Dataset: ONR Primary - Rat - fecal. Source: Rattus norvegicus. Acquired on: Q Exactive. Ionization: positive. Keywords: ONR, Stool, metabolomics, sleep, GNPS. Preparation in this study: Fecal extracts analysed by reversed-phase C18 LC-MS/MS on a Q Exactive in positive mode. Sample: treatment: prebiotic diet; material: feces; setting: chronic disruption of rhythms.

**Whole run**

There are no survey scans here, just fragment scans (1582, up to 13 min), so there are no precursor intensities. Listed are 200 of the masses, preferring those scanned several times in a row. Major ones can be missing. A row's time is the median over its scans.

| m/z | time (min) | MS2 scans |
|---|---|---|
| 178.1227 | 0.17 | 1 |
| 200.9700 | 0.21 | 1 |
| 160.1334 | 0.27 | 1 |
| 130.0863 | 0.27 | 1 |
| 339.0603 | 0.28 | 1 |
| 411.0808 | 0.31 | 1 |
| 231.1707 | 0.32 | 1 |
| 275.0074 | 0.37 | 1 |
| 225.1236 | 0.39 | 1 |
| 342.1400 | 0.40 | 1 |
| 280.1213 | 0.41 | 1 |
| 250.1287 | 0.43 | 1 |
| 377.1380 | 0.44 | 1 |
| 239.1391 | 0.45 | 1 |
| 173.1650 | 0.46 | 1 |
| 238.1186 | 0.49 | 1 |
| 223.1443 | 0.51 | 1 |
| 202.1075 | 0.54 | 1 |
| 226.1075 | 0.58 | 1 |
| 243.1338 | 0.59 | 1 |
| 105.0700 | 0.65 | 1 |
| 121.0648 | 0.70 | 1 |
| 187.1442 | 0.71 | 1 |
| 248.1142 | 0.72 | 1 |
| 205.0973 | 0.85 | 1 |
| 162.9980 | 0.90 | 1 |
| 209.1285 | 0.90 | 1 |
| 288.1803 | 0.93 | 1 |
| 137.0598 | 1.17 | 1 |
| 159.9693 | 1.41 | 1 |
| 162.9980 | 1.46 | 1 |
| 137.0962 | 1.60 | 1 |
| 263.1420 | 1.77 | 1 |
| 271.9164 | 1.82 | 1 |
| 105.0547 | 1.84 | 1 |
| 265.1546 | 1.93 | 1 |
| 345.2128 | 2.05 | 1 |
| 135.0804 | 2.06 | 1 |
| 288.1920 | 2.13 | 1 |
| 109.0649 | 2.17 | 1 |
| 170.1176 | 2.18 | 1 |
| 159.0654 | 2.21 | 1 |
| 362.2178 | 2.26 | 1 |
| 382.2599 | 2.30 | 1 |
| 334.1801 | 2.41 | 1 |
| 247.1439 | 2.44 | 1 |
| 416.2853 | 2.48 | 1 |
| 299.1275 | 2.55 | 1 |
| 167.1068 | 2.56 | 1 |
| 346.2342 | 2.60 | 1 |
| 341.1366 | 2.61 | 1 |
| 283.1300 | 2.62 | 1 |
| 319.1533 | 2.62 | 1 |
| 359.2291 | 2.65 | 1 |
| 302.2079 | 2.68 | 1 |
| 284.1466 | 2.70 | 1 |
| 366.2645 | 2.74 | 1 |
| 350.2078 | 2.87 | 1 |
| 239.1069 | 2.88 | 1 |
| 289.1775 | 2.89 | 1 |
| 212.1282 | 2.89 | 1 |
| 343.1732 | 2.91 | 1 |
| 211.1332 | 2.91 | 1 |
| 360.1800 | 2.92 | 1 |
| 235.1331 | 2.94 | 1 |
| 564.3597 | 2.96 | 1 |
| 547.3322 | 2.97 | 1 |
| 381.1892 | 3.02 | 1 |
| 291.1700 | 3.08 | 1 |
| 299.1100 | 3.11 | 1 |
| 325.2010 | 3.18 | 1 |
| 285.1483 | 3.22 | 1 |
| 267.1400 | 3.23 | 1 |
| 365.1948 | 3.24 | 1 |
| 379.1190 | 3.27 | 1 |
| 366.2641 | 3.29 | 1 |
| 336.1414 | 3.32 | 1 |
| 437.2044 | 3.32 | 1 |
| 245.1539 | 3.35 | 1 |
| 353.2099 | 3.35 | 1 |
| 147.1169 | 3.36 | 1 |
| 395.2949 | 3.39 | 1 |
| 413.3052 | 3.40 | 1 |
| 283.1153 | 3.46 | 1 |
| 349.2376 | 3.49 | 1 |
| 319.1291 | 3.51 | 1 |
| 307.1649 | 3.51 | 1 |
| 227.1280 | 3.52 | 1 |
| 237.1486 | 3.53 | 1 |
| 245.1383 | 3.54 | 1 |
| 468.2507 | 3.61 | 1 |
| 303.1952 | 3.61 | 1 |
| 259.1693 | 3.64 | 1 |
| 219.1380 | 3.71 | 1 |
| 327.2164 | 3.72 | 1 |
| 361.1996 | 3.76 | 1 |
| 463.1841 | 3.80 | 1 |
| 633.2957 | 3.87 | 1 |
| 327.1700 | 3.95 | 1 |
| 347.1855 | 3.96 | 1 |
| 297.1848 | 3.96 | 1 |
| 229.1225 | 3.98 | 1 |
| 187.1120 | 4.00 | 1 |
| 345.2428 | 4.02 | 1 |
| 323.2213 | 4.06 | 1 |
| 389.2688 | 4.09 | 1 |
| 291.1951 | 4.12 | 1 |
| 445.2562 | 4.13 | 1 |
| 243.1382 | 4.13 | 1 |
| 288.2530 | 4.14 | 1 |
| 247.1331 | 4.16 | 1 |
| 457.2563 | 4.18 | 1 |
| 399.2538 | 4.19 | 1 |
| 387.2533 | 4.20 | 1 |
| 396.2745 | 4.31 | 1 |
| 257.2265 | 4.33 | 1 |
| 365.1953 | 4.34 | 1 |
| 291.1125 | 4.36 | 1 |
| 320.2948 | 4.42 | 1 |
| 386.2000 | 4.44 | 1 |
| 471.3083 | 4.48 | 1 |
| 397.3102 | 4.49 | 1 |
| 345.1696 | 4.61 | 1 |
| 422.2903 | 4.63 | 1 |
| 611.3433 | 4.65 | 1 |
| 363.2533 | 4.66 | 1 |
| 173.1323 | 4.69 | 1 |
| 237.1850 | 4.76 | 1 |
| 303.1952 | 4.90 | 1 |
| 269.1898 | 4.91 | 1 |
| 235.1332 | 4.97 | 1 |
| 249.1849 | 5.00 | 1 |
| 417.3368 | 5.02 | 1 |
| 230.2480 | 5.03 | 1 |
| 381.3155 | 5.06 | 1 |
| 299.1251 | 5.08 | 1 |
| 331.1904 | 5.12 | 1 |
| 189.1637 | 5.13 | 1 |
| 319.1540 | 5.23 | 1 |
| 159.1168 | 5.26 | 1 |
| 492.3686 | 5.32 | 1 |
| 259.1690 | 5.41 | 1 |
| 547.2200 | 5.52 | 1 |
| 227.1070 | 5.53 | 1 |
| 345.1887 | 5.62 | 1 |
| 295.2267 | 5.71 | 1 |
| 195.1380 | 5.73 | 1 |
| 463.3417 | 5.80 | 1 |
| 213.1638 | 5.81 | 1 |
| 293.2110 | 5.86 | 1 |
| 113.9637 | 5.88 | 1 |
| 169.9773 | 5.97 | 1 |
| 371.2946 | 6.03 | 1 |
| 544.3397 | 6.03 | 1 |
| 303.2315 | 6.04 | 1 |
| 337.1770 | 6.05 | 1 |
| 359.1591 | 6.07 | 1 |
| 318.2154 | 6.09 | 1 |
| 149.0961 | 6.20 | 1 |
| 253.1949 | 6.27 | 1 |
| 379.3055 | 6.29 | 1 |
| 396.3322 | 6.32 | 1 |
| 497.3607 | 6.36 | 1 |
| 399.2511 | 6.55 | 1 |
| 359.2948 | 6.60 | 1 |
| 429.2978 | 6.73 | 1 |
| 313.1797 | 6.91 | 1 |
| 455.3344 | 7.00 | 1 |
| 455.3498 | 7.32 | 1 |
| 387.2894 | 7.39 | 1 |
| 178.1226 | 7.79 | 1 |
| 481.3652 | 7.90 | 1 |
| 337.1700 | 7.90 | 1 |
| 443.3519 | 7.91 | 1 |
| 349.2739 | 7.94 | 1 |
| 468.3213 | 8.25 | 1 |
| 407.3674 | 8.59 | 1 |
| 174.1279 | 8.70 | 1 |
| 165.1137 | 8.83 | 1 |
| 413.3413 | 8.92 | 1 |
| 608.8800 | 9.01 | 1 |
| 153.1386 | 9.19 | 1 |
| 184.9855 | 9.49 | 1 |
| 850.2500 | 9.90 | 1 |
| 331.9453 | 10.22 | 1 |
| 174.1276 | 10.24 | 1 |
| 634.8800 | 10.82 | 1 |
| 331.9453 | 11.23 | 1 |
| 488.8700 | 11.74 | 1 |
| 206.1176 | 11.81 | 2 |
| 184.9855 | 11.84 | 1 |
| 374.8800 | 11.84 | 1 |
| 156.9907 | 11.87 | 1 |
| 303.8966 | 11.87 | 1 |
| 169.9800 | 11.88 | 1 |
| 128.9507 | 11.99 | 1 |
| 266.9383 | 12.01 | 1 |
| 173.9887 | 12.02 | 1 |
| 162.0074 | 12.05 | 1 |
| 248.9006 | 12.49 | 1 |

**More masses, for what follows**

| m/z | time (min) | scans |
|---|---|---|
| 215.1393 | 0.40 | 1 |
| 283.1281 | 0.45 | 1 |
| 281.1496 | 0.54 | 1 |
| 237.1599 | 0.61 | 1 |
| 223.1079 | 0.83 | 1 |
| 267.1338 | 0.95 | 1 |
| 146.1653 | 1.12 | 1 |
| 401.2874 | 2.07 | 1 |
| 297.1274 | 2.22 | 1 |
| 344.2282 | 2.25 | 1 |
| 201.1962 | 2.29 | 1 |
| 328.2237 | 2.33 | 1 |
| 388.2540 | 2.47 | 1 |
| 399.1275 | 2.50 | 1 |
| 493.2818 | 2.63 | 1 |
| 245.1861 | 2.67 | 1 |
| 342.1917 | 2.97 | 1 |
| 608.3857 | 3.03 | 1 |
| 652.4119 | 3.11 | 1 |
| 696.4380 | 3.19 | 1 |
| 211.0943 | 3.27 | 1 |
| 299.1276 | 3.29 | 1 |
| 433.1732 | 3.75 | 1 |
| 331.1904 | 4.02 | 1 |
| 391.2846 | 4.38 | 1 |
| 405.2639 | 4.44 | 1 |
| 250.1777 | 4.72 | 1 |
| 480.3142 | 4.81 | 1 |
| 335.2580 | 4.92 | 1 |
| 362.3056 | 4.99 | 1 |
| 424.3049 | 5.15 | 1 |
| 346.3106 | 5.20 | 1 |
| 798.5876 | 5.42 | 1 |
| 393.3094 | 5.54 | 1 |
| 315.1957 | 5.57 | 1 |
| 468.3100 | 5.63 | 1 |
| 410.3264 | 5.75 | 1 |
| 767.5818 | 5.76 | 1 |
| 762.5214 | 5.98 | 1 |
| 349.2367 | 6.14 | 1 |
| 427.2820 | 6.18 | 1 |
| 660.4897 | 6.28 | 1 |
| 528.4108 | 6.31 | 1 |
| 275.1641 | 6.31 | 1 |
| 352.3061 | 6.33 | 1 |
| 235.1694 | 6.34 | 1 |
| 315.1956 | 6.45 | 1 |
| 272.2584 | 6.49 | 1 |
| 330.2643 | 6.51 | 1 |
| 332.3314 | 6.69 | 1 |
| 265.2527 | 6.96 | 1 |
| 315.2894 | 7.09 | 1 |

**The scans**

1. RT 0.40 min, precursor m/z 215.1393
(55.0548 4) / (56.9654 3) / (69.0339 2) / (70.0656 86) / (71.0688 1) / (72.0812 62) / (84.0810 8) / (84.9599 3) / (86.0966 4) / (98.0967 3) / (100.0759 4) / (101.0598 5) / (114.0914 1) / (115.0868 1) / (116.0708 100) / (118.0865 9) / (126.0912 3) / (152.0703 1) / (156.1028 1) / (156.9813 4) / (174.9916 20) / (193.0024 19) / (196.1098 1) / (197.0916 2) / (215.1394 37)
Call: Tentative: Valylproline (C10H18N2O3, [M+H]+), CC(C)C(N)C(=O)N1CCCC1C(=O)O, or a close isomer. Class: Organic acids and derivatives > Carboxylic acids and derivatives.
Peaks:
- 215.1394 = C10H19N2O3+ precursor
- 152.0703 = C8H10NO2+
- 118.0865 = C5H12NO2+ loss of C5H7NO
- 116.0708 = C5H10NO2+ loss of C5H9NO
- 86.0966 = C5H12N+
- 84.0810 = C5H10N+
- 72.0812 = C4H10N+
- 70.0656 = C4H8N+
- 55.0548 = C4H7+

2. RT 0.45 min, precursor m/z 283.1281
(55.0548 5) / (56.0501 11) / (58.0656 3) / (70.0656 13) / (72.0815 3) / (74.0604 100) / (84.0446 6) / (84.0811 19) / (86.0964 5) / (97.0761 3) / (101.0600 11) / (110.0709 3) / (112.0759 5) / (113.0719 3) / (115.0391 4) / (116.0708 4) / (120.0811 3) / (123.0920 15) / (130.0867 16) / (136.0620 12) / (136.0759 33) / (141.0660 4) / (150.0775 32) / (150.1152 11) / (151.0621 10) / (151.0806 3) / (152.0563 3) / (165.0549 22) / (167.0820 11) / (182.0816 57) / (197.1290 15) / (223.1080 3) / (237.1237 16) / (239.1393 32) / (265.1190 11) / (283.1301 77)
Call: [M+H]+ of C13H18N2O5; probably Thr-Tyr, CC(O)C(N)C(=O)NC(Cc1ccc(O)cc1)C(=O)O or a near isomer. Confidence 0.74. Likely class: Carboxylic acids and derivatives.
Peaks:
- 283.1301 = C13H19N2O5+ precursor
- 265.1190 = C13H17N2O4+ loss of H2O
- 239.1393 = C12H19N2O3+ loss of CO2
- 237.1237 = C12H17N2O3+ loss of CH2O2
- 197.1290 = C10H17N2O2+ loss of C3H2O3
- 182.0816 = C9H12NO3+
- 167.0820 = C8H11N2O2+
- 165.0549 = C9H9O3+
- 150.1152 = C9H14N2+•
- 141.0660 = C6H9N2O2+
- 136.0759 = C8H10NO+
- 130.0867 = C6H12NO2+
- 123.0920 = C7H11N2+
- 112.0759 = C6H10NO+
- 101.0600 = C5H9O2+
- 86.0964 = C5H12N+
- 84.0811 = C5H10N+
- 84.0446 = C4H6NO+
- 74.0604 = C3H8NO+
- 70.0656 = C4H8N+
- 56.0501 = C3H6N+
- 55.0548 = C4H7+

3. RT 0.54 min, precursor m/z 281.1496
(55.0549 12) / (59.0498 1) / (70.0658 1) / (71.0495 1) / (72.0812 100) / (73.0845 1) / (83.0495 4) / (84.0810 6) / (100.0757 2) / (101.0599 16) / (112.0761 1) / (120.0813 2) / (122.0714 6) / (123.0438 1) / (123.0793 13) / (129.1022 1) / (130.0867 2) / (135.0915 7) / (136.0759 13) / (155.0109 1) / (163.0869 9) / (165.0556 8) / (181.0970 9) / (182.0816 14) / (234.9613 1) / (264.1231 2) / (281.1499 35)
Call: [M+H]+ of C14H20N2O4. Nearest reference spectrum Val-Tyr, CC(C)C(N)C(=O)NC(Cc1ccc(O)cc1)C(=O)O; the fit is partial, so an isomer is as likely.
Peaks:
- 281.1499 = C14H21N2O4+ precursor
- 182.0816 = C9H12NO3+ loss of C5H9NO
- 165.0556 = C9H9O3+
- 136.0759 = C8H10NO+
- 123.0438 = C7H7O2+
- 72.0812 = C4H10N+
- 55.0549 = C4H7+

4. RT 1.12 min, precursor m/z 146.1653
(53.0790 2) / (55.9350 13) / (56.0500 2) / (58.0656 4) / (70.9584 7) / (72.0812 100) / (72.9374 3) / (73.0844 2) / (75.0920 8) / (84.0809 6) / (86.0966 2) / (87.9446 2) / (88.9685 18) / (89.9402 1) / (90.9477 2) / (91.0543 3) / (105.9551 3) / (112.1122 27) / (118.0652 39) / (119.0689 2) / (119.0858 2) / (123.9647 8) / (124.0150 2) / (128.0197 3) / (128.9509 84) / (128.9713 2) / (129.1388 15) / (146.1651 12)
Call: Likely spermidine, NCCCCNCCCN (C7H19N3, [M+H]+).

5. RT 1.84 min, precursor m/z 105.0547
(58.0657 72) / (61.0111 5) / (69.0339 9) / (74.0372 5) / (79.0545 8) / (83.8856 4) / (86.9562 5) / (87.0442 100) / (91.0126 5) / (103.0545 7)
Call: Likely 4-Hydroxybutyric acid, O=C(O)CCCO (C4H8O3, [M+H]+). Confidence 0.74.
Peaks:
- 87.0442 = C4H7O2+ loss of H2O
- 69.0339 = C4H5O+ loss of 2 H2O
Structure candidates for C4H8O3 [M+H]+, most likely first:
- 0.74 4-Hydroxybutyric acid, O=C(O)CCCO
- 0.05 3-hydroxybutyric acid, CC(O)CC(=O)O
- 0.21 none of these

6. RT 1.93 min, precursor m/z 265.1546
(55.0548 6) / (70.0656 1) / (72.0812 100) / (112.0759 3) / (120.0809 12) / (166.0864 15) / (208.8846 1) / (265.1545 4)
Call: Tentatively Valylphenylalanine, CC(C)C(N)C(=O)NC(Cc1ccccc1)C(=O)O or a related isomer (C14H20N2O3, [M+H]+). Confidence 0.58. Likely class: Carboxylic acids and derivatives.
Peaks:
- 265.1545 = C14H21N2O3+ precursor
- 166.0864 = C9H12NO2+ loss of C5H9NO
- 120.0809 = C8H10N+
- 72.0812 = C4H10N+
- 55.0548 = C4H7+

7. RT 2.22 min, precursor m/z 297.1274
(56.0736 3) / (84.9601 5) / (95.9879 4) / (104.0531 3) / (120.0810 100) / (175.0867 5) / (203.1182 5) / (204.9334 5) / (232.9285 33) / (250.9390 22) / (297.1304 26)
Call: [M+H]+ of C14H20N2O3S; probably H-Phe-Met-OH, CSCCC(NC(=O)C(N)Cc1ccccc1)C(=O)O or a near isomer. Confidence 0.73. Likely class: Carboxylic acids and derivatives.
Peaks:
- 297.1304 = C14H21N2O3S+ precursor
- 203.1182 = C12H15N2O+ loss of C2H6O2S
- 175.0867 = C10H11N2O+
- 120.0810 = C8H10N+

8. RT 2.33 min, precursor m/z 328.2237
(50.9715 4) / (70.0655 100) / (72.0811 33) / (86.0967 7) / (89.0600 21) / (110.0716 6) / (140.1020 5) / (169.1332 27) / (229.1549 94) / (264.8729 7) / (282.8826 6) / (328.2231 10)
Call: Tentatively Diprotin B, CC(C)CC(NC(=O)C1CCCN1C(=O)C(N)C(C)C)C(=O)O or a related isomer (C16H29N3O4, [M+H]+). Confidence 0.52. Likely class: Carboxylic acids and derivatives.
Peaks:
- 328.2231 = C16H30N3O4+ precursor
- 229.1549 = C11H21N2O3+ loss of C5H9NO
- 169.1332 = C9H17N2O+
- 110.0716 = C5H8N3+
- 86.0967 = C5H12N+
- 72.0811 = C4H10N+
- 70.0655 = C4H8N+
Structure candidates for C16H29N3O4 [M+H]+, most likely first:
- 0.30 Diprotin B, CC(C)CC(NC(=O)C1CCCN1C(=O)C(N)C(C)C)C(=O)O
- 0.11 CCC(C)C(NC(=O)C1CCCN1C(=O)C(N)C(C)C)C(=O)O
- 0.59 none of these

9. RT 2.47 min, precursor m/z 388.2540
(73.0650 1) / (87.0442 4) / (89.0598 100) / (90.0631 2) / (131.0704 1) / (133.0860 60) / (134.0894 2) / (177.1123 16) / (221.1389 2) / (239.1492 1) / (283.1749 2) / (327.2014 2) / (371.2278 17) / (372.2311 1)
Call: [M+NH4]+ of C16H34O9: Octaethylene glycol, OCCOCCOCCOCCOCCOCCOCCOCCO. Confidence 0.90. Likely class: Organooxygen compounds.
Peaks:
- 371.2278 = C16H35O9+ loss of NH3
- 177.1123 = C8H17O4+ (*CCOCCOCCOCCO)
- 133.0860 = C6H13O3+ (*CCOCCOCCO)
- 89.0598 = C4H9O2+ (*CCOCCO)
Structure candidates for C16H34O9 [M+NH4]+, most likely first:
- 0.90 Octaethylene glycol, OCCOCCOCCOCCOCCOCCOCCOCCO
- 0.10 none of these

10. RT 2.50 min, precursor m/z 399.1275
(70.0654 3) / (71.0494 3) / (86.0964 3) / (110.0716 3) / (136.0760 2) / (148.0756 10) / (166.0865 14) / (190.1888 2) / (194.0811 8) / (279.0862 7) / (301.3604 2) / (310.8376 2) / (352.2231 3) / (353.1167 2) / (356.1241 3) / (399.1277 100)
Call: Likely Riboflavin, Cc1cc2nc3c(=O)[nH]c(=O)nc-3n(CC(O)C(O)C(O)CO)c2cc1C (C17H20N4O6, [M+Na]+). Confidence 0.83.
Peaks:
- 399.1277 = C17H20N4NaO6+ precursor
- 194.0811 = C10H12NO3+
- 166.0865 = C9H12NO2+
- 148.0756 = C9H10NO+
- 136.0760 = C8H10NO+
- 110.0716 = C5H8N3+
- 86.0964 = C5H12N+
- 71.0494 = C4H7O+
- 70.0654 = C4H8N+
Structure candidates for C17H20N4O6 [M+Na]+, most likely first:
- 0.83 Riboflavin, Cc1cc2nc3c(=O)[nH]c(=O)nc-3n(CC(O)C(O)C(O)CO)c2cc1C
- 0.17 none of these

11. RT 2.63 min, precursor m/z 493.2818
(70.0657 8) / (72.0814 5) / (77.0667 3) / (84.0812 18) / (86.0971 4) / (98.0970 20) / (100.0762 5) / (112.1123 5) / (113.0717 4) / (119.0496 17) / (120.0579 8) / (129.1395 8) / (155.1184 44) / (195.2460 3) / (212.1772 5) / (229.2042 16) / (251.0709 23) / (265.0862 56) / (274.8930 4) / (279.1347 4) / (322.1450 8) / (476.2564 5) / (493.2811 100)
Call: Tentatively O=C1C2c3cc(ccc3OC2c2ccc(O)cc2)C2CC(O)=NCCCN1CCCCNCCCN2 or a related isomer (C28H36N4O4, [M+H]+). Confidence 0.51.
Peaks:
- 493.2811 = C28H37N4O4+ precursor
- 476.2564 = C28H34N3O4+ loss of NH3
- 322.1450 = C20H20NO3+
- 279.1347 = C14H19N2O4+
- 265.0862 = C17H13O3+
- 251.0709 = C16H11O3+
- 155.1184 = C8H15N2O+
- 129.1395 = C7H17N2+
- 120.0579 = C8H8O+•
- 119.0496 = C8H7O+
- 113.0717 = C5H9N2O+
- 112.1123 = C7H14N+
- 100.0762 = C5H10NO+
- 98.0970 = C6H12N+
- 86.0971 = C5H12N+
- 84.0812 = C5H10N+
- 72.0814 = C4H10N+
- 70.0657 = C4H8N+
Structure candidates for C28H36N4O4 [M+H]+, most likely first:
- 0.35 O=C1C2c3cc(ccc3OC2c2ccc(O)cc2)C2CC(O)=NCCCN1CCCCNCCCN2
- 0.12 O=C1CC2NCCCNCCCCN(CCCN1)C(=O)C=Cc1ccc(O)c(c1)Oc1ccc2cc1
- 0.11 O=C1CC2NCCCNCCCCN(CCCN1)C(=O)C1c3c(cccc32)OC1c1ccc(O)cc1
- 0.06 O=C1CC2NCCCCNCCCN(CCCN1)C(=O)C1c3cc2ccc3OC1c1ccc(O)cc1
- 0.36 none of these

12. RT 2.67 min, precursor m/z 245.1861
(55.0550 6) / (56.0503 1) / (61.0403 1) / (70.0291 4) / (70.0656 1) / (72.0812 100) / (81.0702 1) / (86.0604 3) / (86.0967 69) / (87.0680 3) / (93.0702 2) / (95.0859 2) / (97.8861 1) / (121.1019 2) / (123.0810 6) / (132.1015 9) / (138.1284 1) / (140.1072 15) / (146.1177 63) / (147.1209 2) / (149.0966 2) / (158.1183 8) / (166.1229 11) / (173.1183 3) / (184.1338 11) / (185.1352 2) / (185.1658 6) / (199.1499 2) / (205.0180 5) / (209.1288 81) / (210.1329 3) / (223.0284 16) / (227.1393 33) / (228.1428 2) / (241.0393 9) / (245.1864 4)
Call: Tentatively Isoleucylisoleucine, CCC(C)C(N)C(=O)NC(C(=O)O)C(C)CC or a related isomer (C12H24N2O3, [M+H]+). Confidence 0.56. Likely class: Carboxylic acids and derivatives.
Peaks:
- 245.1864 = C12H25N2O3+ precursor
- 185.1658 = C10H21N2O+ loss of C2H4O2
- 184.1338 = C10H18NO2+ loss of C2H7NO
- 166.1229 = C10H16NO+
- 158.1183 = C8H16NO2+ loss of C4H9NO
- 146.1177 = C7H16NO2+ loss of C5H9NO
- 140.1072 = C8H14NO+
- 132.1015 = C6H14NO2+
- 123.0810 = C8H11O+
- 86.0967 = C5H12N+
- 72.0812 = C4H10N+
- 55.0550 = C4H7+

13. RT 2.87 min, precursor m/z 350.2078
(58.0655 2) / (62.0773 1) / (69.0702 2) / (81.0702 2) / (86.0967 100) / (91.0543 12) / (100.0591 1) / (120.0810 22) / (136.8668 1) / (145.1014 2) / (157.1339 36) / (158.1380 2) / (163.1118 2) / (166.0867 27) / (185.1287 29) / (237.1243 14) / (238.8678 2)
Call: [M+H]+ of C18H27N3O4; probably Ile-Ala-Phe, CCC(C)C(N)C(=O)NC(C)C(=O)NC(Cc1ccccc1)C(=O)O or a near isomer. Confidence 0.73.
Peaks:
- 237.1243 = C12H17N2O3+
- 185.1287 = C9H17N2O2+
- 166.0867 = C9H12NO2+
- 157.1339 = C8H17N2O+
- 120.0810 = C8H10N+
- 91.0543 = C7H7+
- 86.0967 = C5H12N+

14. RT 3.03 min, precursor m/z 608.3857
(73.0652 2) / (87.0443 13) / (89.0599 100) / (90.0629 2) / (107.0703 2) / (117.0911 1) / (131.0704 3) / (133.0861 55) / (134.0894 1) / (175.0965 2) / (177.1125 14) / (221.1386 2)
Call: Formula C26H54O14, ion [M+NH4]+. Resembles HO-PEG13-OH (OCCOCCOCCOCCOCCOCCOCCOCCOCCOCCOCCOCCOCCO) but not peak for peak; possibly an isomer.
Peaks:
- 221.1386 = C10H21O5+
- 177.1125 = C8H17O4+
- 133.0861 = C6H13O3+
- 117.0911 = C6H13O2+
- 89.0599 = C4H9O2+
- 87.0443 = C4H7O2+
- 73.0652 = C4H9O+

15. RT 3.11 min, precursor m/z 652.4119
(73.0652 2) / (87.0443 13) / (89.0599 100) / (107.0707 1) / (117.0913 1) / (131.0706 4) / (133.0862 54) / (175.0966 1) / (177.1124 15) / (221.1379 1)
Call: C28H58O15, [M+NH4]+: HO-PEG14-OH or an isomer (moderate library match). OCCOCCOCCOCCOCCOCCOCCOCCOCCOCCOCCOCCOCCOCCO.
Peaks:
- 221.1379 = C10H21O5+
- 177.1124 = C8H17O4+
- 175.0966 = C8H15O4+
- 133.0862 = C6H13O3+
- 131.0706 = C6H11O3+
- 117.0913 = C6H13O2+
- 89.0599 = C4H9O2+
- 87.0443 = C4H7O2+
- 73.0652 = C4H9O+

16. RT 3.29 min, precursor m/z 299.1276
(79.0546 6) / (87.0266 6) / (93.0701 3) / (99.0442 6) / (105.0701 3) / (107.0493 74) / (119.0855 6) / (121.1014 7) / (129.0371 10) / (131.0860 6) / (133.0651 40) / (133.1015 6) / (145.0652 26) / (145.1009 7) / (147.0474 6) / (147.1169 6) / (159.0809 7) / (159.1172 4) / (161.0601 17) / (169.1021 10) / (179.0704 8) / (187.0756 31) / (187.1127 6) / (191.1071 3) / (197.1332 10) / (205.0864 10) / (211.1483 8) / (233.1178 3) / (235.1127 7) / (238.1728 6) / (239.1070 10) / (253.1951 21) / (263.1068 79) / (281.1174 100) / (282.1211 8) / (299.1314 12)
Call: Level 3: C18H18O4 | [M+H]+ | Enterolactone or isomer | O=C1OCC(Cc2cccc(O)c2)C1Cc1cccc(O)c1.
Peaks:
- 299.1314 = C18H19O4+ precursor
- 281.1174 = C18H17O3+ loss of H2O
- 263.1068 = C18H15O2+ loss of 2 H2O
- 239.1070 = C16H15O2+ loss of C2H4O2
- 235.1127 = C17H15O+ loss of CH2O2 + H2O
- 205.0864 = C12H13O3+ loss of C6H6O
- 187.0756 = C12H11O2+
- 179.0704 = C10H11O3+
- 161.0601 = C10H9O2+
- 159.0809 = C11H11O+
- 145.0652 = C10H9O+
- 133.0651 = C9H9O+
- 107.0493 = C7H7O+

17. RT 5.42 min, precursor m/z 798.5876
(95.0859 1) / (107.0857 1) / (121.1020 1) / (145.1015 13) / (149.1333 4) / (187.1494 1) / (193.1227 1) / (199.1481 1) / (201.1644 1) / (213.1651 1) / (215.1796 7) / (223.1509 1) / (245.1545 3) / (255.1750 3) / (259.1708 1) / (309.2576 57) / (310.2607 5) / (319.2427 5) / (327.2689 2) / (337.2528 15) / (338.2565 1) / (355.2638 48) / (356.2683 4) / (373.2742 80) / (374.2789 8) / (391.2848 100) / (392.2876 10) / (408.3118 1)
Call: [2M+NH4]+ of C24H38O4; probably 12-Ketolithocholic acid, CC(CCC(=O)O)C1CCC2C3CCC4CC(O)CCC4(C)C3CC(=O)C12C or a near isomer. Confidence 0.74. Likely class: Steroids and steroid derivatives. This ion alone may not settle the call.
Peaks:
- 391.2848 = C24H39O4+
- 373.2742 = C24H37O3+
- 355.2638 = C24H35O2+
- 337.2528 = C24H33O+
- 319.2427 = C24H31+
- 309.2576 = C23H33+
- 215.1796 = C16H23+
- 149.1333 = C11H17+
- 145.1015 = C11H13+

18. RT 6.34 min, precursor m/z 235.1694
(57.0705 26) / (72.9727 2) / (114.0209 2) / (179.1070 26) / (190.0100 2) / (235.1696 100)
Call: Tentatively 3,5-Ditert-butyl-4-hydroxybenzaldehyde, CC(C)(C)c1cc(C=O)cc(C(C)(C)C)c1O or a related isomer (C15H22O2, [M+H]+). Confidence 0.52.
Peaks:
- 235.1696 = C15H23O2+ precursor
- 179.1070 = C11H15O2+ loss of C4H8
- 57.0705 = C4H9+
Structure candidates for C15H22O2 [M+H]+, most likely first:
- 0.48 3,5-Ditert-butyl-4-hydroxybenzaldehyde, CC(C)(C)c1cc(C=O)cc(C(C)(C)C)c1O
- 0.10 3,5-Di-tert-butylsalicylaldehyde, CC(C)(C)c1cc(C=O)c(O)c(C(C)(C)C)c1
- 0.42 none of these

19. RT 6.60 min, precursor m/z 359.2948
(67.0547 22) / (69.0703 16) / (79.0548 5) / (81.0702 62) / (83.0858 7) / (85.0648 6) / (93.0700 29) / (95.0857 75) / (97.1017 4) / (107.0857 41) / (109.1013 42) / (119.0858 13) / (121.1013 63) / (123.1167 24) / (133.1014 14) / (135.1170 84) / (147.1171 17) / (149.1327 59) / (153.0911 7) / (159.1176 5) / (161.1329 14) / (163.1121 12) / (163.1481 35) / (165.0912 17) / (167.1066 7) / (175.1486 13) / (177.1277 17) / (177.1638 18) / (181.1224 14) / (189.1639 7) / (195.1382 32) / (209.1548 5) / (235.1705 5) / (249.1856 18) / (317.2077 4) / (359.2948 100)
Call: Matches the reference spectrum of Lithocholic acid. Formula C24H40O3, ion [M+H-H2O]+, structure CC(CCC(=O)O)C1CCC2C3CCC4CC(O)CCC4(C)C3CCC12C. Belongs to Lipids and lipid-like molecules > Steroids and steroid derivatives.
Peaks:
- 359.2948 = C24H39O2+ precursor
- 249.1856 = C16H25O2+
- 235.1705 = C15H23O2+
- 209.1548 = C13H21O2+
- 195.1382 = C12H19O2+
- 189.1639 = C14H21+
- 181.1224 = C11H17O2+
- 177.1638 = C13H21+
- 177.1277 = C12H17O+
- 175.1486 = C13H19+
- 167.1066 = C10H15O2+
- 163.1481 = C12H19+
- 163.1121 = C11H15O+
- 161.1329 = C12H17+
- 159.1176 = C12H15+
- 153.0911 = C9H13O2+
- 149.1327 = C11H17+
- 147.1171 = C11H15+
- 135.1170 = C10H15+
- 133.1014 = C10H13+
- 123.1167 = C9H15+
- 121.1013 = C9H13+
- 119.0858 = C9H11+
- 109.1013 = C8H13+
- 107.0857 = C8H11+
- 97.1017 = C7H13+
- 95.0857 = C7H11+
- 93.0700 = C7H9+
- 83.0858 = C6H11+
- 81.0702 = C6H9+
- 79.0548 = C6H7+
- 69.0703 = C5H9+
- 67.0547 = C5H7+

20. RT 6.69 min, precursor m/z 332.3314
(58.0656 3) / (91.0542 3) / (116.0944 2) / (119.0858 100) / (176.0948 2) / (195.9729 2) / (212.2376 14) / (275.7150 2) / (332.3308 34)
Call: [M]+ of C23H42N; probably dodecyl-[(4-ethylphenyl)methyl]-dimethylazanium, CCCCCCCCCCCC[N+](C)(C)Cc1ccc(CC)cc1 or a near isomer. Confidence 0.72.
Peaks:
- 332.3308 = C23H42N+ precursor
- 212.2376 = C14H30N+
- 119.0858 = C9H11+

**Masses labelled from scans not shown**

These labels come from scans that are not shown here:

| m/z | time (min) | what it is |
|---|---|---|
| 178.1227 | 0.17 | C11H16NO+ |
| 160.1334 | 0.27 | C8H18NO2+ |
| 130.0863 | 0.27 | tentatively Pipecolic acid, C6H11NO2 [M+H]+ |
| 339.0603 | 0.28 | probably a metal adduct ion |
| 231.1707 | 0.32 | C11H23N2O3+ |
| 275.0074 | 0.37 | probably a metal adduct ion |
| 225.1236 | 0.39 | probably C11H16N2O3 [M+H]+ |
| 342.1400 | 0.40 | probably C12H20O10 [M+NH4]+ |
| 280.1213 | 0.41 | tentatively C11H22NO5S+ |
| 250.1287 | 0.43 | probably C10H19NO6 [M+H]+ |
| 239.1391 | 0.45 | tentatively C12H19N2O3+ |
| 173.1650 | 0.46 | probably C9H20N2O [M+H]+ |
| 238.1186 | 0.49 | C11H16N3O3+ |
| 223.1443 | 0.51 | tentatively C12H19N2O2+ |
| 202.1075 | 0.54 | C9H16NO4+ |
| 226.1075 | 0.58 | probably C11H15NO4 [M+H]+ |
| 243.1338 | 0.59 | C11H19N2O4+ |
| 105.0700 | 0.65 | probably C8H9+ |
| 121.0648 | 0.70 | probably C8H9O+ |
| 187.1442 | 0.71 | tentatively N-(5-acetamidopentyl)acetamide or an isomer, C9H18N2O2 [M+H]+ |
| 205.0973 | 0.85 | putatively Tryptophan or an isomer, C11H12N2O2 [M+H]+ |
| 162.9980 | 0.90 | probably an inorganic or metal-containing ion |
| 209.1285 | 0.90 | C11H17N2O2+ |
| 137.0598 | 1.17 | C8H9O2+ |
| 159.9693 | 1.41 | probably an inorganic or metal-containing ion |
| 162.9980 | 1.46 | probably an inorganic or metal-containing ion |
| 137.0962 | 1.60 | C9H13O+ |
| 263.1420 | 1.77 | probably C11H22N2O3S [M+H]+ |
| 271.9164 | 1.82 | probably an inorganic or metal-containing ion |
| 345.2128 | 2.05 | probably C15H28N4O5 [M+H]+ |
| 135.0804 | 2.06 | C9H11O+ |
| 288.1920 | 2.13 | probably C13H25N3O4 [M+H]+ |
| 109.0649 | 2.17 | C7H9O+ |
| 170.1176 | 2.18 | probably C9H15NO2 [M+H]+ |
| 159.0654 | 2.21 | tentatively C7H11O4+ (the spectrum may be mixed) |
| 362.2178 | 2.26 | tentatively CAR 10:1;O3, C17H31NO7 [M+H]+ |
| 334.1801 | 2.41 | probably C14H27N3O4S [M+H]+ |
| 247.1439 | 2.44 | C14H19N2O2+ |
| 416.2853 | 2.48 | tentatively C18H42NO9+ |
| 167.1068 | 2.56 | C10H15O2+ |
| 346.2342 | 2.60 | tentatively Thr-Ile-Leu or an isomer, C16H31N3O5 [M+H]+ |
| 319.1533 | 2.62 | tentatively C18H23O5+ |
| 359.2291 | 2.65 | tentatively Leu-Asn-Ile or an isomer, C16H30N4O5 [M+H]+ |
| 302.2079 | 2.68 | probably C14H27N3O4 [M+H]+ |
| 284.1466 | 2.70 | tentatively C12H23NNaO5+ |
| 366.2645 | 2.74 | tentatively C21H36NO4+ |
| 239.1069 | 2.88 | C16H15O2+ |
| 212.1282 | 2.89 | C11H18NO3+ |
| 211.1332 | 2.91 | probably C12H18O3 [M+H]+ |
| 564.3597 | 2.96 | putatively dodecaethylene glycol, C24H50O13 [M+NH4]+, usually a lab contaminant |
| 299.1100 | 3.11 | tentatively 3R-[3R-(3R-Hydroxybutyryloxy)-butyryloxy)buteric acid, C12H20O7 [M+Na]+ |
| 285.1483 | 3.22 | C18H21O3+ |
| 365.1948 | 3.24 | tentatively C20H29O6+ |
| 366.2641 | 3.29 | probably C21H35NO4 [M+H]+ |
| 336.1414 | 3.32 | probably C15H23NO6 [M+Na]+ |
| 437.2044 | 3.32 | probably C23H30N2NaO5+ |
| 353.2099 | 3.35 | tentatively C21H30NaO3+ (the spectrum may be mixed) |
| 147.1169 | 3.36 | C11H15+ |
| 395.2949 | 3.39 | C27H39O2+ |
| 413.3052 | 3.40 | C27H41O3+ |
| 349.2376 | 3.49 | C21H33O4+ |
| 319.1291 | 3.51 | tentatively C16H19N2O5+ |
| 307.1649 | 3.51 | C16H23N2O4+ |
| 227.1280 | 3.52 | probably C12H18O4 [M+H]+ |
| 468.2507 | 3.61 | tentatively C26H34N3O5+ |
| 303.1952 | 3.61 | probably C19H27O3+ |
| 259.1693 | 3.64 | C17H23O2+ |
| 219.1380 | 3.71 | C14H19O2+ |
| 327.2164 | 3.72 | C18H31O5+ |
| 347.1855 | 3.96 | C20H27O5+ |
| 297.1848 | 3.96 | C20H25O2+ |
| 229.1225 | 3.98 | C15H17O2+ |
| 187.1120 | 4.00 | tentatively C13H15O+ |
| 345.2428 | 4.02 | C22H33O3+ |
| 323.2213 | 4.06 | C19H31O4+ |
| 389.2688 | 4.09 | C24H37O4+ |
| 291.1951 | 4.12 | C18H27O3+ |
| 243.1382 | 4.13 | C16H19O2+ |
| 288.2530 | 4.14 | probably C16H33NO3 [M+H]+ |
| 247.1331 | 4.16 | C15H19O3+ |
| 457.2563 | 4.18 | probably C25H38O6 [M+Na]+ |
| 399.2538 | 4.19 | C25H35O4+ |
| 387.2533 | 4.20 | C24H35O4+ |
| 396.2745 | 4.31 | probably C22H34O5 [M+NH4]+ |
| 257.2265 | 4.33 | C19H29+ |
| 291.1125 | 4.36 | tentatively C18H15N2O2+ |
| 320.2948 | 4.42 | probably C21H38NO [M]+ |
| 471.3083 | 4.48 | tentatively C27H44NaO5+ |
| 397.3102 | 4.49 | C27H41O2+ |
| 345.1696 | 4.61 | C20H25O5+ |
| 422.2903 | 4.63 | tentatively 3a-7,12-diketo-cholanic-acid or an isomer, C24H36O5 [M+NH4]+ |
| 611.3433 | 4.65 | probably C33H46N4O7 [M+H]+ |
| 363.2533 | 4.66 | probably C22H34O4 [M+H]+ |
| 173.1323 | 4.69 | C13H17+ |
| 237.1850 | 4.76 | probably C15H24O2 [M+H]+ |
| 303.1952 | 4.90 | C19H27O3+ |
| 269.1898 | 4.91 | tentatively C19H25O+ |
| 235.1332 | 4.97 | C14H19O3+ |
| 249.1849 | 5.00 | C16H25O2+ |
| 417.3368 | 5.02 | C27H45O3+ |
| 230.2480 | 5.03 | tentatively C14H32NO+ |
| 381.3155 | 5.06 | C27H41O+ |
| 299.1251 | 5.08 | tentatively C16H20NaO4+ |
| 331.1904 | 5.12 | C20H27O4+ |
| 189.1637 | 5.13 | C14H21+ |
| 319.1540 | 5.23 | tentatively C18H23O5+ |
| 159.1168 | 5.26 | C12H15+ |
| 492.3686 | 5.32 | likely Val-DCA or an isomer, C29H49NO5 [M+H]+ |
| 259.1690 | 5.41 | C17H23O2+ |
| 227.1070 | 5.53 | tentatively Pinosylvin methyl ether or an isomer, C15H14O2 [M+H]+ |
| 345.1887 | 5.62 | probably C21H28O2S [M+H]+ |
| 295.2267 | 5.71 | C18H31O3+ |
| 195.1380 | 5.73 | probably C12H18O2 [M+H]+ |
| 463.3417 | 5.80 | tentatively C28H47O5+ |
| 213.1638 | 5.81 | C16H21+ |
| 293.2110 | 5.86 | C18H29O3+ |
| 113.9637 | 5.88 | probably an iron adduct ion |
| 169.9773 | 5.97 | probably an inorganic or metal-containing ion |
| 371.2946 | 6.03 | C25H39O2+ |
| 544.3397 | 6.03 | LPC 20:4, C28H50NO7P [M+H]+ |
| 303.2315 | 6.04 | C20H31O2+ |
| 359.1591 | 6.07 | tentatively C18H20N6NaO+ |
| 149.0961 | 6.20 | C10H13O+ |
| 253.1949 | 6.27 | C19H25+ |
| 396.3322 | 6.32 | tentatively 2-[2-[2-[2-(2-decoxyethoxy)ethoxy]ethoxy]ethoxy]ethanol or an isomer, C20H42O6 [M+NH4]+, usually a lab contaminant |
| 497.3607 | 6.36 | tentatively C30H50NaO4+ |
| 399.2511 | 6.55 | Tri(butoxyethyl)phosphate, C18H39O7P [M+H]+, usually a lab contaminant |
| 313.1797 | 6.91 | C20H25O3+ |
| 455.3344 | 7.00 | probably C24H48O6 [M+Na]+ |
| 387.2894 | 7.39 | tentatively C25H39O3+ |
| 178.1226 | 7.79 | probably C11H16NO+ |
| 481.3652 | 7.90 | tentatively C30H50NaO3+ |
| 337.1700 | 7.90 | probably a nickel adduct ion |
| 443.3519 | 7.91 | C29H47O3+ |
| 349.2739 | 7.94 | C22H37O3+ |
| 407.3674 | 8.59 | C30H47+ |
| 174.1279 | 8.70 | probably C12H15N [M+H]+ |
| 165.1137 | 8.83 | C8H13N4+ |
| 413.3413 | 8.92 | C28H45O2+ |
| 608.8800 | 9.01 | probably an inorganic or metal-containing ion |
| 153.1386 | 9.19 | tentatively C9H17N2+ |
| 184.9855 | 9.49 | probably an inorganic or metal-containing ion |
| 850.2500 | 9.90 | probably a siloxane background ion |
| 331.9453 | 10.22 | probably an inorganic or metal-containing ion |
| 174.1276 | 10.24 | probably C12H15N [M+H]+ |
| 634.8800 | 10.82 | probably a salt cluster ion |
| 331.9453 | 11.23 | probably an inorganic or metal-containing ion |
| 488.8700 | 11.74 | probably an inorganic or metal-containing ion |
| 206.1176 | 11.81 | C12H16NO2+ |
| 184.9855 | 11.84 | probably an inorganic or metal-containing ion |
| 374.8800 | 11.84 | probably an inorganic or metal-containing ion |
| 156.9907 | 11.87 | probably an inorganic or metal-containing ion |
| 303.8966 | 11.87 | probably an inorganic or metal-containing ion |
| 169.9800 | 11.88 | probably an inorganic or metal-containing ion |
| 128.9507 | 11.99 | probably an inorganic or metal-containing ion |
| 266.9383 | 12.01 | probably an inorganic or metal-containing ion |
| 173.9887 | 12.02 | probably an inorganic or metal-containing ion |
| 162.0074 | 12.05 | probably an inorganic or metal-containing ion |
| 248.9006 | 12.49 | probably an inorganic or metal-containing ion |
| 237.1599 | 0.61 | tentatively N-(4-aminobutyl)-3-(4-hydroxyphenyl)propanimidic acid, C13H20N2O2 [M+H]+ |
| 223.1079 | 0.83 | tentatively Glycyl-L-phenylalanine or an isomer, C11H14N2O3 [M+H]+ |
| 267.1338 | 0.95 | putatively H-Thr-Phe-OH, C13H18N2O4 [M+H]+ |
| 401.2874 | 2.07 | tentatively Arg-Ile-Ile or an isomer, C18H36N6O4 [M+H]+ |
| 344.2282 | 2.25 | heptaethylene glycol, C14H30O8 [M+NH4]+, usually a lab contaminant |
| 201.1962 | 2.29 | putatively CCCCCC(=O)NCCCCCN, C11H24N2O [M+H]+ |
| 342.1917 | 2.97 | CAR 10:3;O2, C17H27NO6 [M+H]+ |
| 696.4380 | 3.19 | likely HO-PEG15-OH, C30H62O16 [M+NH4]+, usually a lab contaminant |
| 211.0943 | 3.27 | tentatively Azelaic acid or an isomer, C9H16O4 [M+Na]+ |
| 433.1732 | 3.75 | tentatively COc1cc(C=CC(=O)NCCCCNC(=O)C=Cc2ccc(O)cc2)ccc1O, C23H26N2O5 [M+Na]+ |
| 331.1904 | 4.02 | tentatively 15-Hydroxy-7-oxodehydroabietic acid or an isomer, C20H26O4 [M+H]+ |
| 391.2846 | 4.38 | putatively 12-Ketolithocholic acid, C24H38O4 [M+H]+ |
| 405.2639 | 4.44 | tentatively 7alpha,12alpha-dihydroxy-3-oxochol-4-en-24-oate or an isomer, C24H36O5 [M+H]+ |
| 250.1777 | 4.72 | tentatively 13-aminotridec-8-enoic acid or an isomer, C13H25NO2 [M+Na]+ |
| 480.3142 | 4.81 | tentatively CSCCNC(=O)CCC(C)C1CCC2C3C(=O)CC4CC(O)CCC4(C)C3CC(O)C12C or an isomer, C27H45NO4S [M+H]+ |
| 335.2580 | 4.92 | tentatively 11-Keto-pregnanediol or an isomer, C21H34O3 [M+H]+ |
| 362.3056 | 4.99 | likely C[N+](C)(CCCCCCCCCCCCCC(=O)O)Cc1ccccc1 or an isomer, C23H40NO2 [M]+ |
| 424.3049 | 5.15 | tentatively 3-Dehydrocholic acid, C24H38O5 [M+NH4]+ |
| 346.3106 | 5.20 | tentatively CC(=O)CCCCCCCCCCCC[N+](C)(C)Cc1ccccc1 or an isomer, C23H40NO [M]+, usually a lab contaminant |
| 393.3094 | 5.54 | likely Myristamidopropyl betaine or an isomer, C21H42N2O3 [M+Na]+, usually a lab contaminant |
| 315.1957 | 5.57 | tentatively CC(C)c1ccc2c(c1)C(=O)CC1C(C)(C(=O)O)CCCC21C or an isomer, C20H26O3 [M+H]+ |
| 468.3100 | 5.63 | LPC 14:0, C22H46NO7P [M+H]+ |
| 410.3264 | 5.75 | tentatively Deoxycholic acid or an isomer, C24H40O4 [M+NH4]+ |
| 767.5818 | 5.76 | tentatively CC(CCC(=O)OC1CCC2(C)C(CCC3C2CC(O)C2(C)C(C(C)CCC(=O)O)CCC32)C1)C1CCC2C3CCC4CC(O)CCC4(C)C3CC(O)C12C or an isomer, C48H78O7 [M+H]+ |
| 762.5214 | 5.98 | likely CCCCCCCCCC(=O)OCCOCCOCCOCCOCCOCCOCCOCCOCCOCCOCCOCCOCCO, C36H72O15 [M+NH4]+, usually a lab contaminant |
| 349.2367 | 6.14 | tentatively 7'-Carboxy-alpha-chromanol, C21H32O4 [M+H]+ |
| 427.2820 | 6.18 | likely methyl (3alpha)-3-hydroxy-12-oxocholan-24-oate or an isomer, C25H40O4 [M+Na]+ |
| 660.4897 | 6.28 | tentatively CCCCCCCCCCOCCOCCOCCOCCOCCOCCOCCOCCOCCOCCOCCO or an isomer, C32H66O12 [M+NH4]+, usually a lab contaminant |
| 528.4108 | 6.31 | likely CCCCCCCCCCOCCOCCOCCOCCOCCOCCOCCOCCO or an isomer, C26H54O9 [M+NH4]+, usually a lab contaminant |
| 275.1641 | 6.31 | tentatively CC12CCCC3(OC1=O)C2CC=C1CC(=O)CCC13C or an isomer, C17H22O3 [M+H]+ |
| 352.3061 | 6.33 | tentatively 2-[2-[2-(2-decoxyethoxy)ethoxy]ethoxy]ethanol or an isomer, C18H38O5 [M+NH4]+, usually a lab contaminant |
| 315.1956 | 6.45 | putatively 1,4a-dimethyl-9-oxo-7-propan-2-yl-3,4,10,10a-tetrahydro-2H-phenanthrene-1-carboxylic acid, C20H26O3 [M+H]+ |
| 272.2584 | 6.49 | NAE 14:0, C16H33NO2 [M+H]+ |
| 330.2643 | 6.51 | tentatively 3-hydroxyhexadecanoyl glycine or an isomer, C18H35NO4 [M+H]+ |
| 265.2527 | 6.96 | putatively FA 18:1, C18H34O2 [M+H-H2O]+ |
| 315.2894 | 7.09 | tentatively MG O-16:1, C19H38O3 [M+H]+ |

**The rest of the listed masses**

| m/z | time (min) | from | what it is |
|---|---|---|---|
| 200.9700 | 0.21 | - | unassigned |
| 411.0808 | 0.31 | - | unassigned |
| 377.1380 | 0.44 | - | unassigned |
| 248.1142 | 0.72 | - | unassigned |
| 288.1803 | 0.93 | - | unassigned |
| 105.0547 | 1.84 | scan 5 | likely 4-Hydroxybutyric acid, C4H8O3 [M+H]+ |
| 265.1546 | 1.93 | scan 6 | tentatively Valylphenylalanine or an isomer, C14H20N2O3 [M+H]+ |
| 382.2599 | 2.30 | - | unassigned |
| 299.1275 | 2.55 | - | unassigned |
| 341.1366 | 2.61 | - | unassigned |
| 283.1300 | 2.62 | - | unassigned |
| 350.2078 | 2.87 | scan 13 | likely Ile-Ala-Phe or an isomer, C18H27N3O4 [M+H]+ |
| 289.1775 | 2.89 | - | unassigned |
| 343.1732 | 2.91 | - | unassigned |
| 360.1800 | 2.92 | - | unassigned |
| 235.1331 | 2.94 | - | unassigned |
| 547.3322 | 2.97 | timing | probably [M+H]+ of the molecule that gives 564.3597 (putatively dodecaethylene glycol), usually a lab contaminant |
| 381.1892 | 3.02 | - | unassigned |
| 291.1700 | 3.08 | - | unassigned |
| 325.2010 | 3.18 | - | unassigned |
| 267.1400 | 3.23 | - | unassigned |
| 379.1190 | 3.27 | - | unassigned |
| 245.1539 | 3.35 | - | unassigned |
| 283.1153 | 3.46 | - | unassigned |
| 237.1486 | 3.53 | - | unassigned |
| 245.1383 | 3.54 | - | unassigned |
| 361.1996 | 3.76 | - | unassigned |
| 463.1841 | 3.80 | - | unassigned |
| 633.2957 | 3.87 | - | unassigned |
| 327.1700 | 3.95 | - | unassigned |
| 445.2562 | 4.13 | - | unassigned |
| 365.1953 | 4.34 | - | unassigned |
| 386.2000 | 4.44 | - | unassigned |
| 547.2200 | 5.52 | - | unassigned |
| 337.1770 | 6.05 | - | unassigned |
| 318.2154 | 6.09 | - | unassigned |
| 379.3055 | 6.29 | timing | probably [M+H]+ of the molecule that gives 396.3322 (C20H42O6), usually a lab contaminant |
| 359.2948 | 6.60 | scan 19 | putatively Lithocholic acid, C24H40O3 [M+H-H2O]+ |
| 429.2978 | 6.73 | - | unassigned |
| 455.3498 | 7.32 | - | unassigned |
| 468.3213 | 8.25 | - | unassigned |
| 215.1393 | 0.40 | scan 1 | tentatively Valylproline or an isomer, C10H18N2O3 [M+H]+ |
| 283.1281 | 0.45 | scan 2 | likely Thr-Tyr or an isomer, C13H18N2O5 [M+H]+ |
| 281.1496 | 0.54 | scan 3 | tentatively Val-Tyr or an isomer, C14H20N2O4 [M+H]+ |
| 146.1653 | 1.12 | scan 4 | likely spermidine, C7H19N3 [M+H]+ |
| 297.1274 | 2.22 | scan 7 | likely H-Phe-Met-OH or an isomer, C14H20N2O3S [M+H]+ |
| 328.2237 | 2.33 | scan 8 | tentatively Diprotin B or an isomer, C16H29N3O4 [M+H]+ |
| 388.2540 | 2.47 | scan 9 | Octaethylene glycol, C16H34O9 [M+NH4]+, usually a lab contaminant |
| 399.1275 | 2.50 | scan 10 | likely Riboflavin, C17H20N4O6 [M+Na]+ |
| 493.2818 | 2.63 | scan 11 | tentatively O=C1C2c3cc(ccc3OC2c2ccc(O)cc2)C2CC(O)=NCCCN1CCCCNCCCN2 or an isomer, C28H36N4O4 [M+H]+ |
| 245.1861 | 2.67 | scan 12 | tentatively Isoleucylisoleucine or an isomer, C12H24N2O3 [M+H]+ |
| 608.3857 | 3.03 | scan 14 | tentatively HO-PEG13-OH or an isomer, C26H54O14 [M+NH4]+, usually a lab contaminant |
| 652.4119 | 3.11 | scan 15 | tentatively HO-PEG14-OH or an isomer, C28H58O15 [M+NH4]+, usually a lab contaminant |
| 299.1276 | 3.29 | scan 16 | tentatively Enterolactone or an isomer, C18H18O4 [M+H]+ |
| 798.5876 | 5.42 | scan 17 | likely 12-Ketolithocholic acid or an isomer, C24H38O4 [2M+NH4]+ |
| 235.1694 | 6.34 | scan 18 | tentatively 3,5-Ditert-butyl-4-hydroxybenzaldehyde or an isomer, C15H22O2 [M+H]+, usually a lab contaminant |
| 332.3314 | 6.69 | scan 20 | likely dodecyl-[(4-ethylphenyl)methyl]-dimethylazanium or an isomer, C23H42N [M]+, usually a lab contaminant |

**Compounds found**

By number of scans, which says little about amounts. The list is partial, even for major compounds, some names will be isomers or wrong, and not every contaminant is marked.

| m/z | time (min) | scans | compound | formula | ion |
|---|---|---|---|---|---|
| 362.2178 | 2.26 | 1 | tentatively CAR 10:1;O3 | C17H31NO7 | [M+H]+ |
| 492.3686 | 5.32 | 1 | likely Val-DCA or an isomer | C29H49NO5 | [M+H]+ |
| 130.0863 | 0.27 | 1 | tentatively Pipecolic acid | C6H11NO2 | [M+H]+ |
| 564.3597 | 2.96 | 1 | putatively dodecaethylene glycol, usually a lab contaminant | C24H50O13 | [M+NH4]+ |
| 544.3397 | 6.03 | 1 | LPC 20:4 | C28H50NO7P | [M+H]+ |
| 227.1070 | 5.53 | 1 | tentatively Pinosylvin methyl ether or an isomer | C15H14O2 | [M+H]+ |
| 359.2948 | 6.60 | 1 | putatively Lithocholic acid | C24H40O3 | [M+H-H2O]+ |
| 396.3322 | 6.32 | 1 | tentatively 2-[2-[2-[2-(2-decoxyethoxy)ethoxy]ethoxy]ethoxy]ethanol or an isomer, usually a lab contaminant | C20H42O6 | [M+NH4]+ |
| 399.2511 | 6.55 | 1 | Tri(butoxyethyl)phosphate, usually a lab contaminant | C18H39O7P | [M+H]+ |
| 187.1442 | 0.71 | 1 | tentatively N-(5-acetamidopentyl)acetamide or an isomer | C9H18N2O2 | [M+H]+ |
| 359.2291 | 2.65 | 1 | tentatively Leu-Asn-Ile or an isomer | C16H30N4O5 | [M+H]+ |
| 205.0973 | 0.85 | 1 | putatively Tryptophan or an isomer | C11H12N2O2 | [M+H]+ |
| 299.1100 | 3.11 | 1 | tentatively 3R-[3R-(3R-Hydroxybutyryloxy)-butyryloxy)buteric acid | C12H20O7 | [M+Na]+ |
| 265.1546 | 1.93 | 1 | tentatively Valylphenylalanine or an isomer | C14H20N2O3 | [M+H]+ |
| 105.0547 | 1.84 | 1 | likely 4-Hydroxybutyric acid | C4H8O3 | [M+H]+ |
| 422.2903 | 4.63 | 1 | tentatively 3a-7,12-diketo-cholanic-acid or an isomer | C24H36O5 | [M+NH4]+ |
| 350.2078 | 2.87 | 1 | likely Ile-Ala-Phe or an isomer | C18H27N3O4 | [M+H]+ |
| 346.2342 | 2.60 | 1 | tentatively Thr-Ile-Leu or an isomer | C16H31N3O5 | [M+H]+ |
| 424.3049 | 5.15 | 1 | tentatively 3-Dehydrocholic acid | C24H38O5 | [M+NH4]+ |
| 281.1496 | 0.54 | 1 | tentatively Val-Tyr or an isomer | C14H20N2O4 | [M+H]+ |
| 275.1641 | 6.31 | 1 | tentatively CC12CCCC3(OC1=O)C2CC=C1CC(=O)CCC13C or an isomer | C17H22O3 | [M+H]+ |
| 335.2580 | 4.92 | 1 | tentatively 11-Keto-pregnanediol or an isomer | C21H34O3 | [M+H]+ |
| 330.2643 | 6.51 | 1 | tentatively 3-hydroxyhexadecanoyl glycine or an isomer | C18H35NO4 | [M+H]+ |
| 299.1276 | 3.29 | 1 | tentatively Enterolactone or an isomer | C18H18O4 | [M+H]+ |
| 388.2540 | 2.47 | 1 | Octaethylene glycol, usually a lab contaminant | C16H34O9 | [M+NH4]+ |
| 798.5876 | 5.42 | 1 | likely 12-Ketolithocholic acid or an isomer | C24H38O4 | [2M+NH4]+ |
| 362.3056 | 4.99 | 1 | likely C[N+](C)(CCCCCCCCCCCCCC(=O)O)Cc1ccccc1 or an isomer | C23H40NO2 | [M]+ |
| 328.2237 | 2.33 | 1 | tentatively Diprotin B or an isomer | C16H29N3O4 | [M+H]+ |
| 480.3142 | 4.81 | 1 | tentatively CSCCNC(=O)CCC(C)C1CCC2C3C(=O)CC4CC(O)CCC4(C)C3CC(O)C12C or an isomer | C27H45NO4S | [M+H]+ |
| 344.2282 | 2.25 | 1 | heptaethylene glycol, usually a lab contaminant | C14H30O8 | [M+NH4]+ |
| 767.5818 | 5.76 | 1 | tentatively CC(CCC(=O)OC1CCC2(C)C(CCC3C2CC(O)C2(C)C(C(C)CCC(=O)O)CCC32)C1)C1CCC2C3CCC4CC(O)CCC4(C)C3CC(O)C12C or an isomer | C48H78O7 | [M+H]+ |
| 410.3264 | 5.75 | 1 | tentatively Deoxycholic acid or an isomer | C24H40O4 | [M+NH4]+ |
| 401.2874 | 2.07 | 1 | tentatively Arg-Ile-Ile or an isomer | C18H36N6O4 | [M+H]+ |
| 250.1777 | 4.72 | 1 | tentatively 13-aminotridec-8-enoic acid or an isomer | C13H25NO2 | [M+Na]+ |
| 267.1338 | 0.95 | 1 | putatively H-Thr-Phe-OH | C13H18N2O4 | [M+H]+ |
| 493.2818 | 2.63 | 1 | tentatively O=C1C2c3cc(ccc3OC2c2ccc(O)cc2)C2CC(O)=NCCCN1CCCCNCCCN2 or an isomer | C28H36N4O4 | [M+H]+ |
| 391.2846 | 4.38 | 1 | putatively 12-Ketolithocholic acid | C24H38O4 | [M+H]+ |
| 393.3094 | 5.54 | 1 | likely Myristamidopropyl betaine or an isomer, usually a lab contaminant | C21H42N2O3 | [M+Na]+ |
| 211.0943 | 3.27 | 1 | tentatively Azelaic acid or an isomer | C9H16O4 | [M+Na]+ |
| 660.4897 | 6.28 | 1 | tentatively CCCCCCCCCCOCCOCCOCCOCCOCCOCCOCCOCCOCCOCCOCCO or an isomer, usually a lab contaminant | C32H66O12 | [M+NH4]+ |
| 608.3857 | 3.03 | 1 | tentatively HO-PEG13-OH or an isomer, usually a lab contaminant | C26H54O14 | [M+NH4]+ |
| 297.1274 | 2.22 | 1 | likely H-Phe-Met-OH or an isomer | C14H20N2O3S | [M+H]+ |
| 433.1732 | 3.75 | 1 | tentatively COc1cc(C=CC(=O)NCCCCNC(=O)C=Cc2ccc(O)cc2)ccc1O | C23H26N2O5 | [M+Na]+ |
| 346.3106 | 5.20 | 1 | tentatively CC(=O)CCCCCCCCCCCC[N+](C)(C)Cc1ccccc1 or an isomer, usually a lab contaminant | C23H40NO | [M]+ |
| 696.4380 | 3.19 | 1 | likely HO-PEG15-OH, usually a lab contaminant | C30H62O16 | [M+NH4]+ |
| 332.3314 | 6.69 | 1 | likely dodecyl-[(4-ethylphenyl)methyl]-dimethylazanium or an isomer, usually a lab contaminant | C23H42N | [M]+ |
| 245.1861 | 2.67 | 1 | tentatively Isoleucylisoleucine or an isomer | C12H24N2O3 | [M+H]+ |
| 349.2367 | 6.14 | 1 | tentatively 7'-Carboxy-alpha-chromanol | C21H32O4 | [M+H]+ |
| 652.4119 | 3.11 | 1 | tentatively HO-PEG14-OH or an isomer, usually a lab contaminant | C28H58O15 | [M+NH4]+ |
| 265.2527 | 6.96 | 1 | putatively FA 18:1 | C18H34O2 | [M+H-H2O]+ |
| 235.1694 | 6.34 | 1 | tentatively 3,5-Ditert-butyl-4-hydroxybenzaldehyde or an isomer, usually a lab contaminant | C15H22O2 | [M+H]+ |
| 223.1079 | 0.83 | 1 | tentatively Glycyl-L-phenylalanine or an isomer | C11H14N2O3 | [M+H]+ |
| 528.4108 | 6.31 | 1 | likely CCCCCCCCCCOCCOCCOCCOCCOCCOCCOCCOCCO or an isomer, usually a lab contaminant | C26H54O9 | [M+NH4]+ |
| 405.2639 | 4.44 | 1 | tentatively 7alpha,12alpha-dihydroxy-3-oxochol-4-en-24-oate or an isomer | C24H36O5 | [M+H]+ |
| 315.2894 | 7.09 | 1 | tentatively MG O-16:1 | C19H38O3 | [M+H]+ |
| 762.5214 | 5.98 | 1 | likely CCCCCCCCCC(=O)OCCOCCOCCOCCOCCOCCOCCOCCOCCOCCOCCOCCOCCO, usually a lab contaminant | C36H72O15 | [M+NH4]+ |
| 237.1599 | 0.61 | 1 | tentatively N-(4-aminobutyl)-3-(4-hydroxyphenyl)propanimidic acid | C13H20N2O2 | [M+H]+ |
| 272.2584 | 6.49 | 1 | NAE 14:0 | C16H33NO2 | [M+H]+ |
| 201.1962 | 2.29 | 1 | putatively CCCCCC(=O)NCCCCCN | C11H24N2O | [M+H]+ |
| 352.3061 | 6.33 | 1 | tentatively 2-[2-[2-(2-decoxyethoxy)ethoxy]ethoxy]ethanol or an isomer, usually a lab contaminant | C18H38O5 | [M+NH4]+ |
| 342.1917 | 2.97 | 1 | CAR 10:3;O2 | C17H27NO6 | [M+H]+ |
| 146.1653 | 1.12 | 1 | likely spermidine | C7H19N3 | [M+H]+ |
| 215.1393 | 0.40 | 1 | tentatively Valylproline or an isomer | C10H18N2O3 | [M+H]+ |
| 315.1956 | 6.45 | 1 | putatively 1,4a-dimethyl-9-oxo-7-propan-2-yl-3,4,10,10a-tetrahydro-2H-phenanthrene-1-carboxylic acid | C20H26O3 | [M+H]+ |
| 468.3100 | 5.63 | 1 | LPC 14:0 | C22H46NO7P | [M+H]+ |
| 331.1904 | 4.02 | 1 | tentatively 15-Hydroxy-7-oxodehydroabietic acid or an isomer | C20H26O4 | [M+H]+ |
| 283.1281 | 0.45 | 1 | likely Thr-Tyr or an isomer | C13H18N2O5 | [M+H]+ |
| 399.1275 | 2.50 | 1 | likely Riboflavin | C17H20N4O6 | [M+Na]+ |
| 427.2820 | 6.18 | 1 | likely methyl (3alpha)-3-hydroxy-12-oxocholan-24-oate or an isomer | C25H40O4 | [M+Na]+ |
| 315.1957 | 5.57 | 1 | tentatively CC(C)c1ccc2c(c1)C(=O)CC1C(C)(C(=O)O)CCCC21C or an isomer | C20H26O3 | [M+H]+ |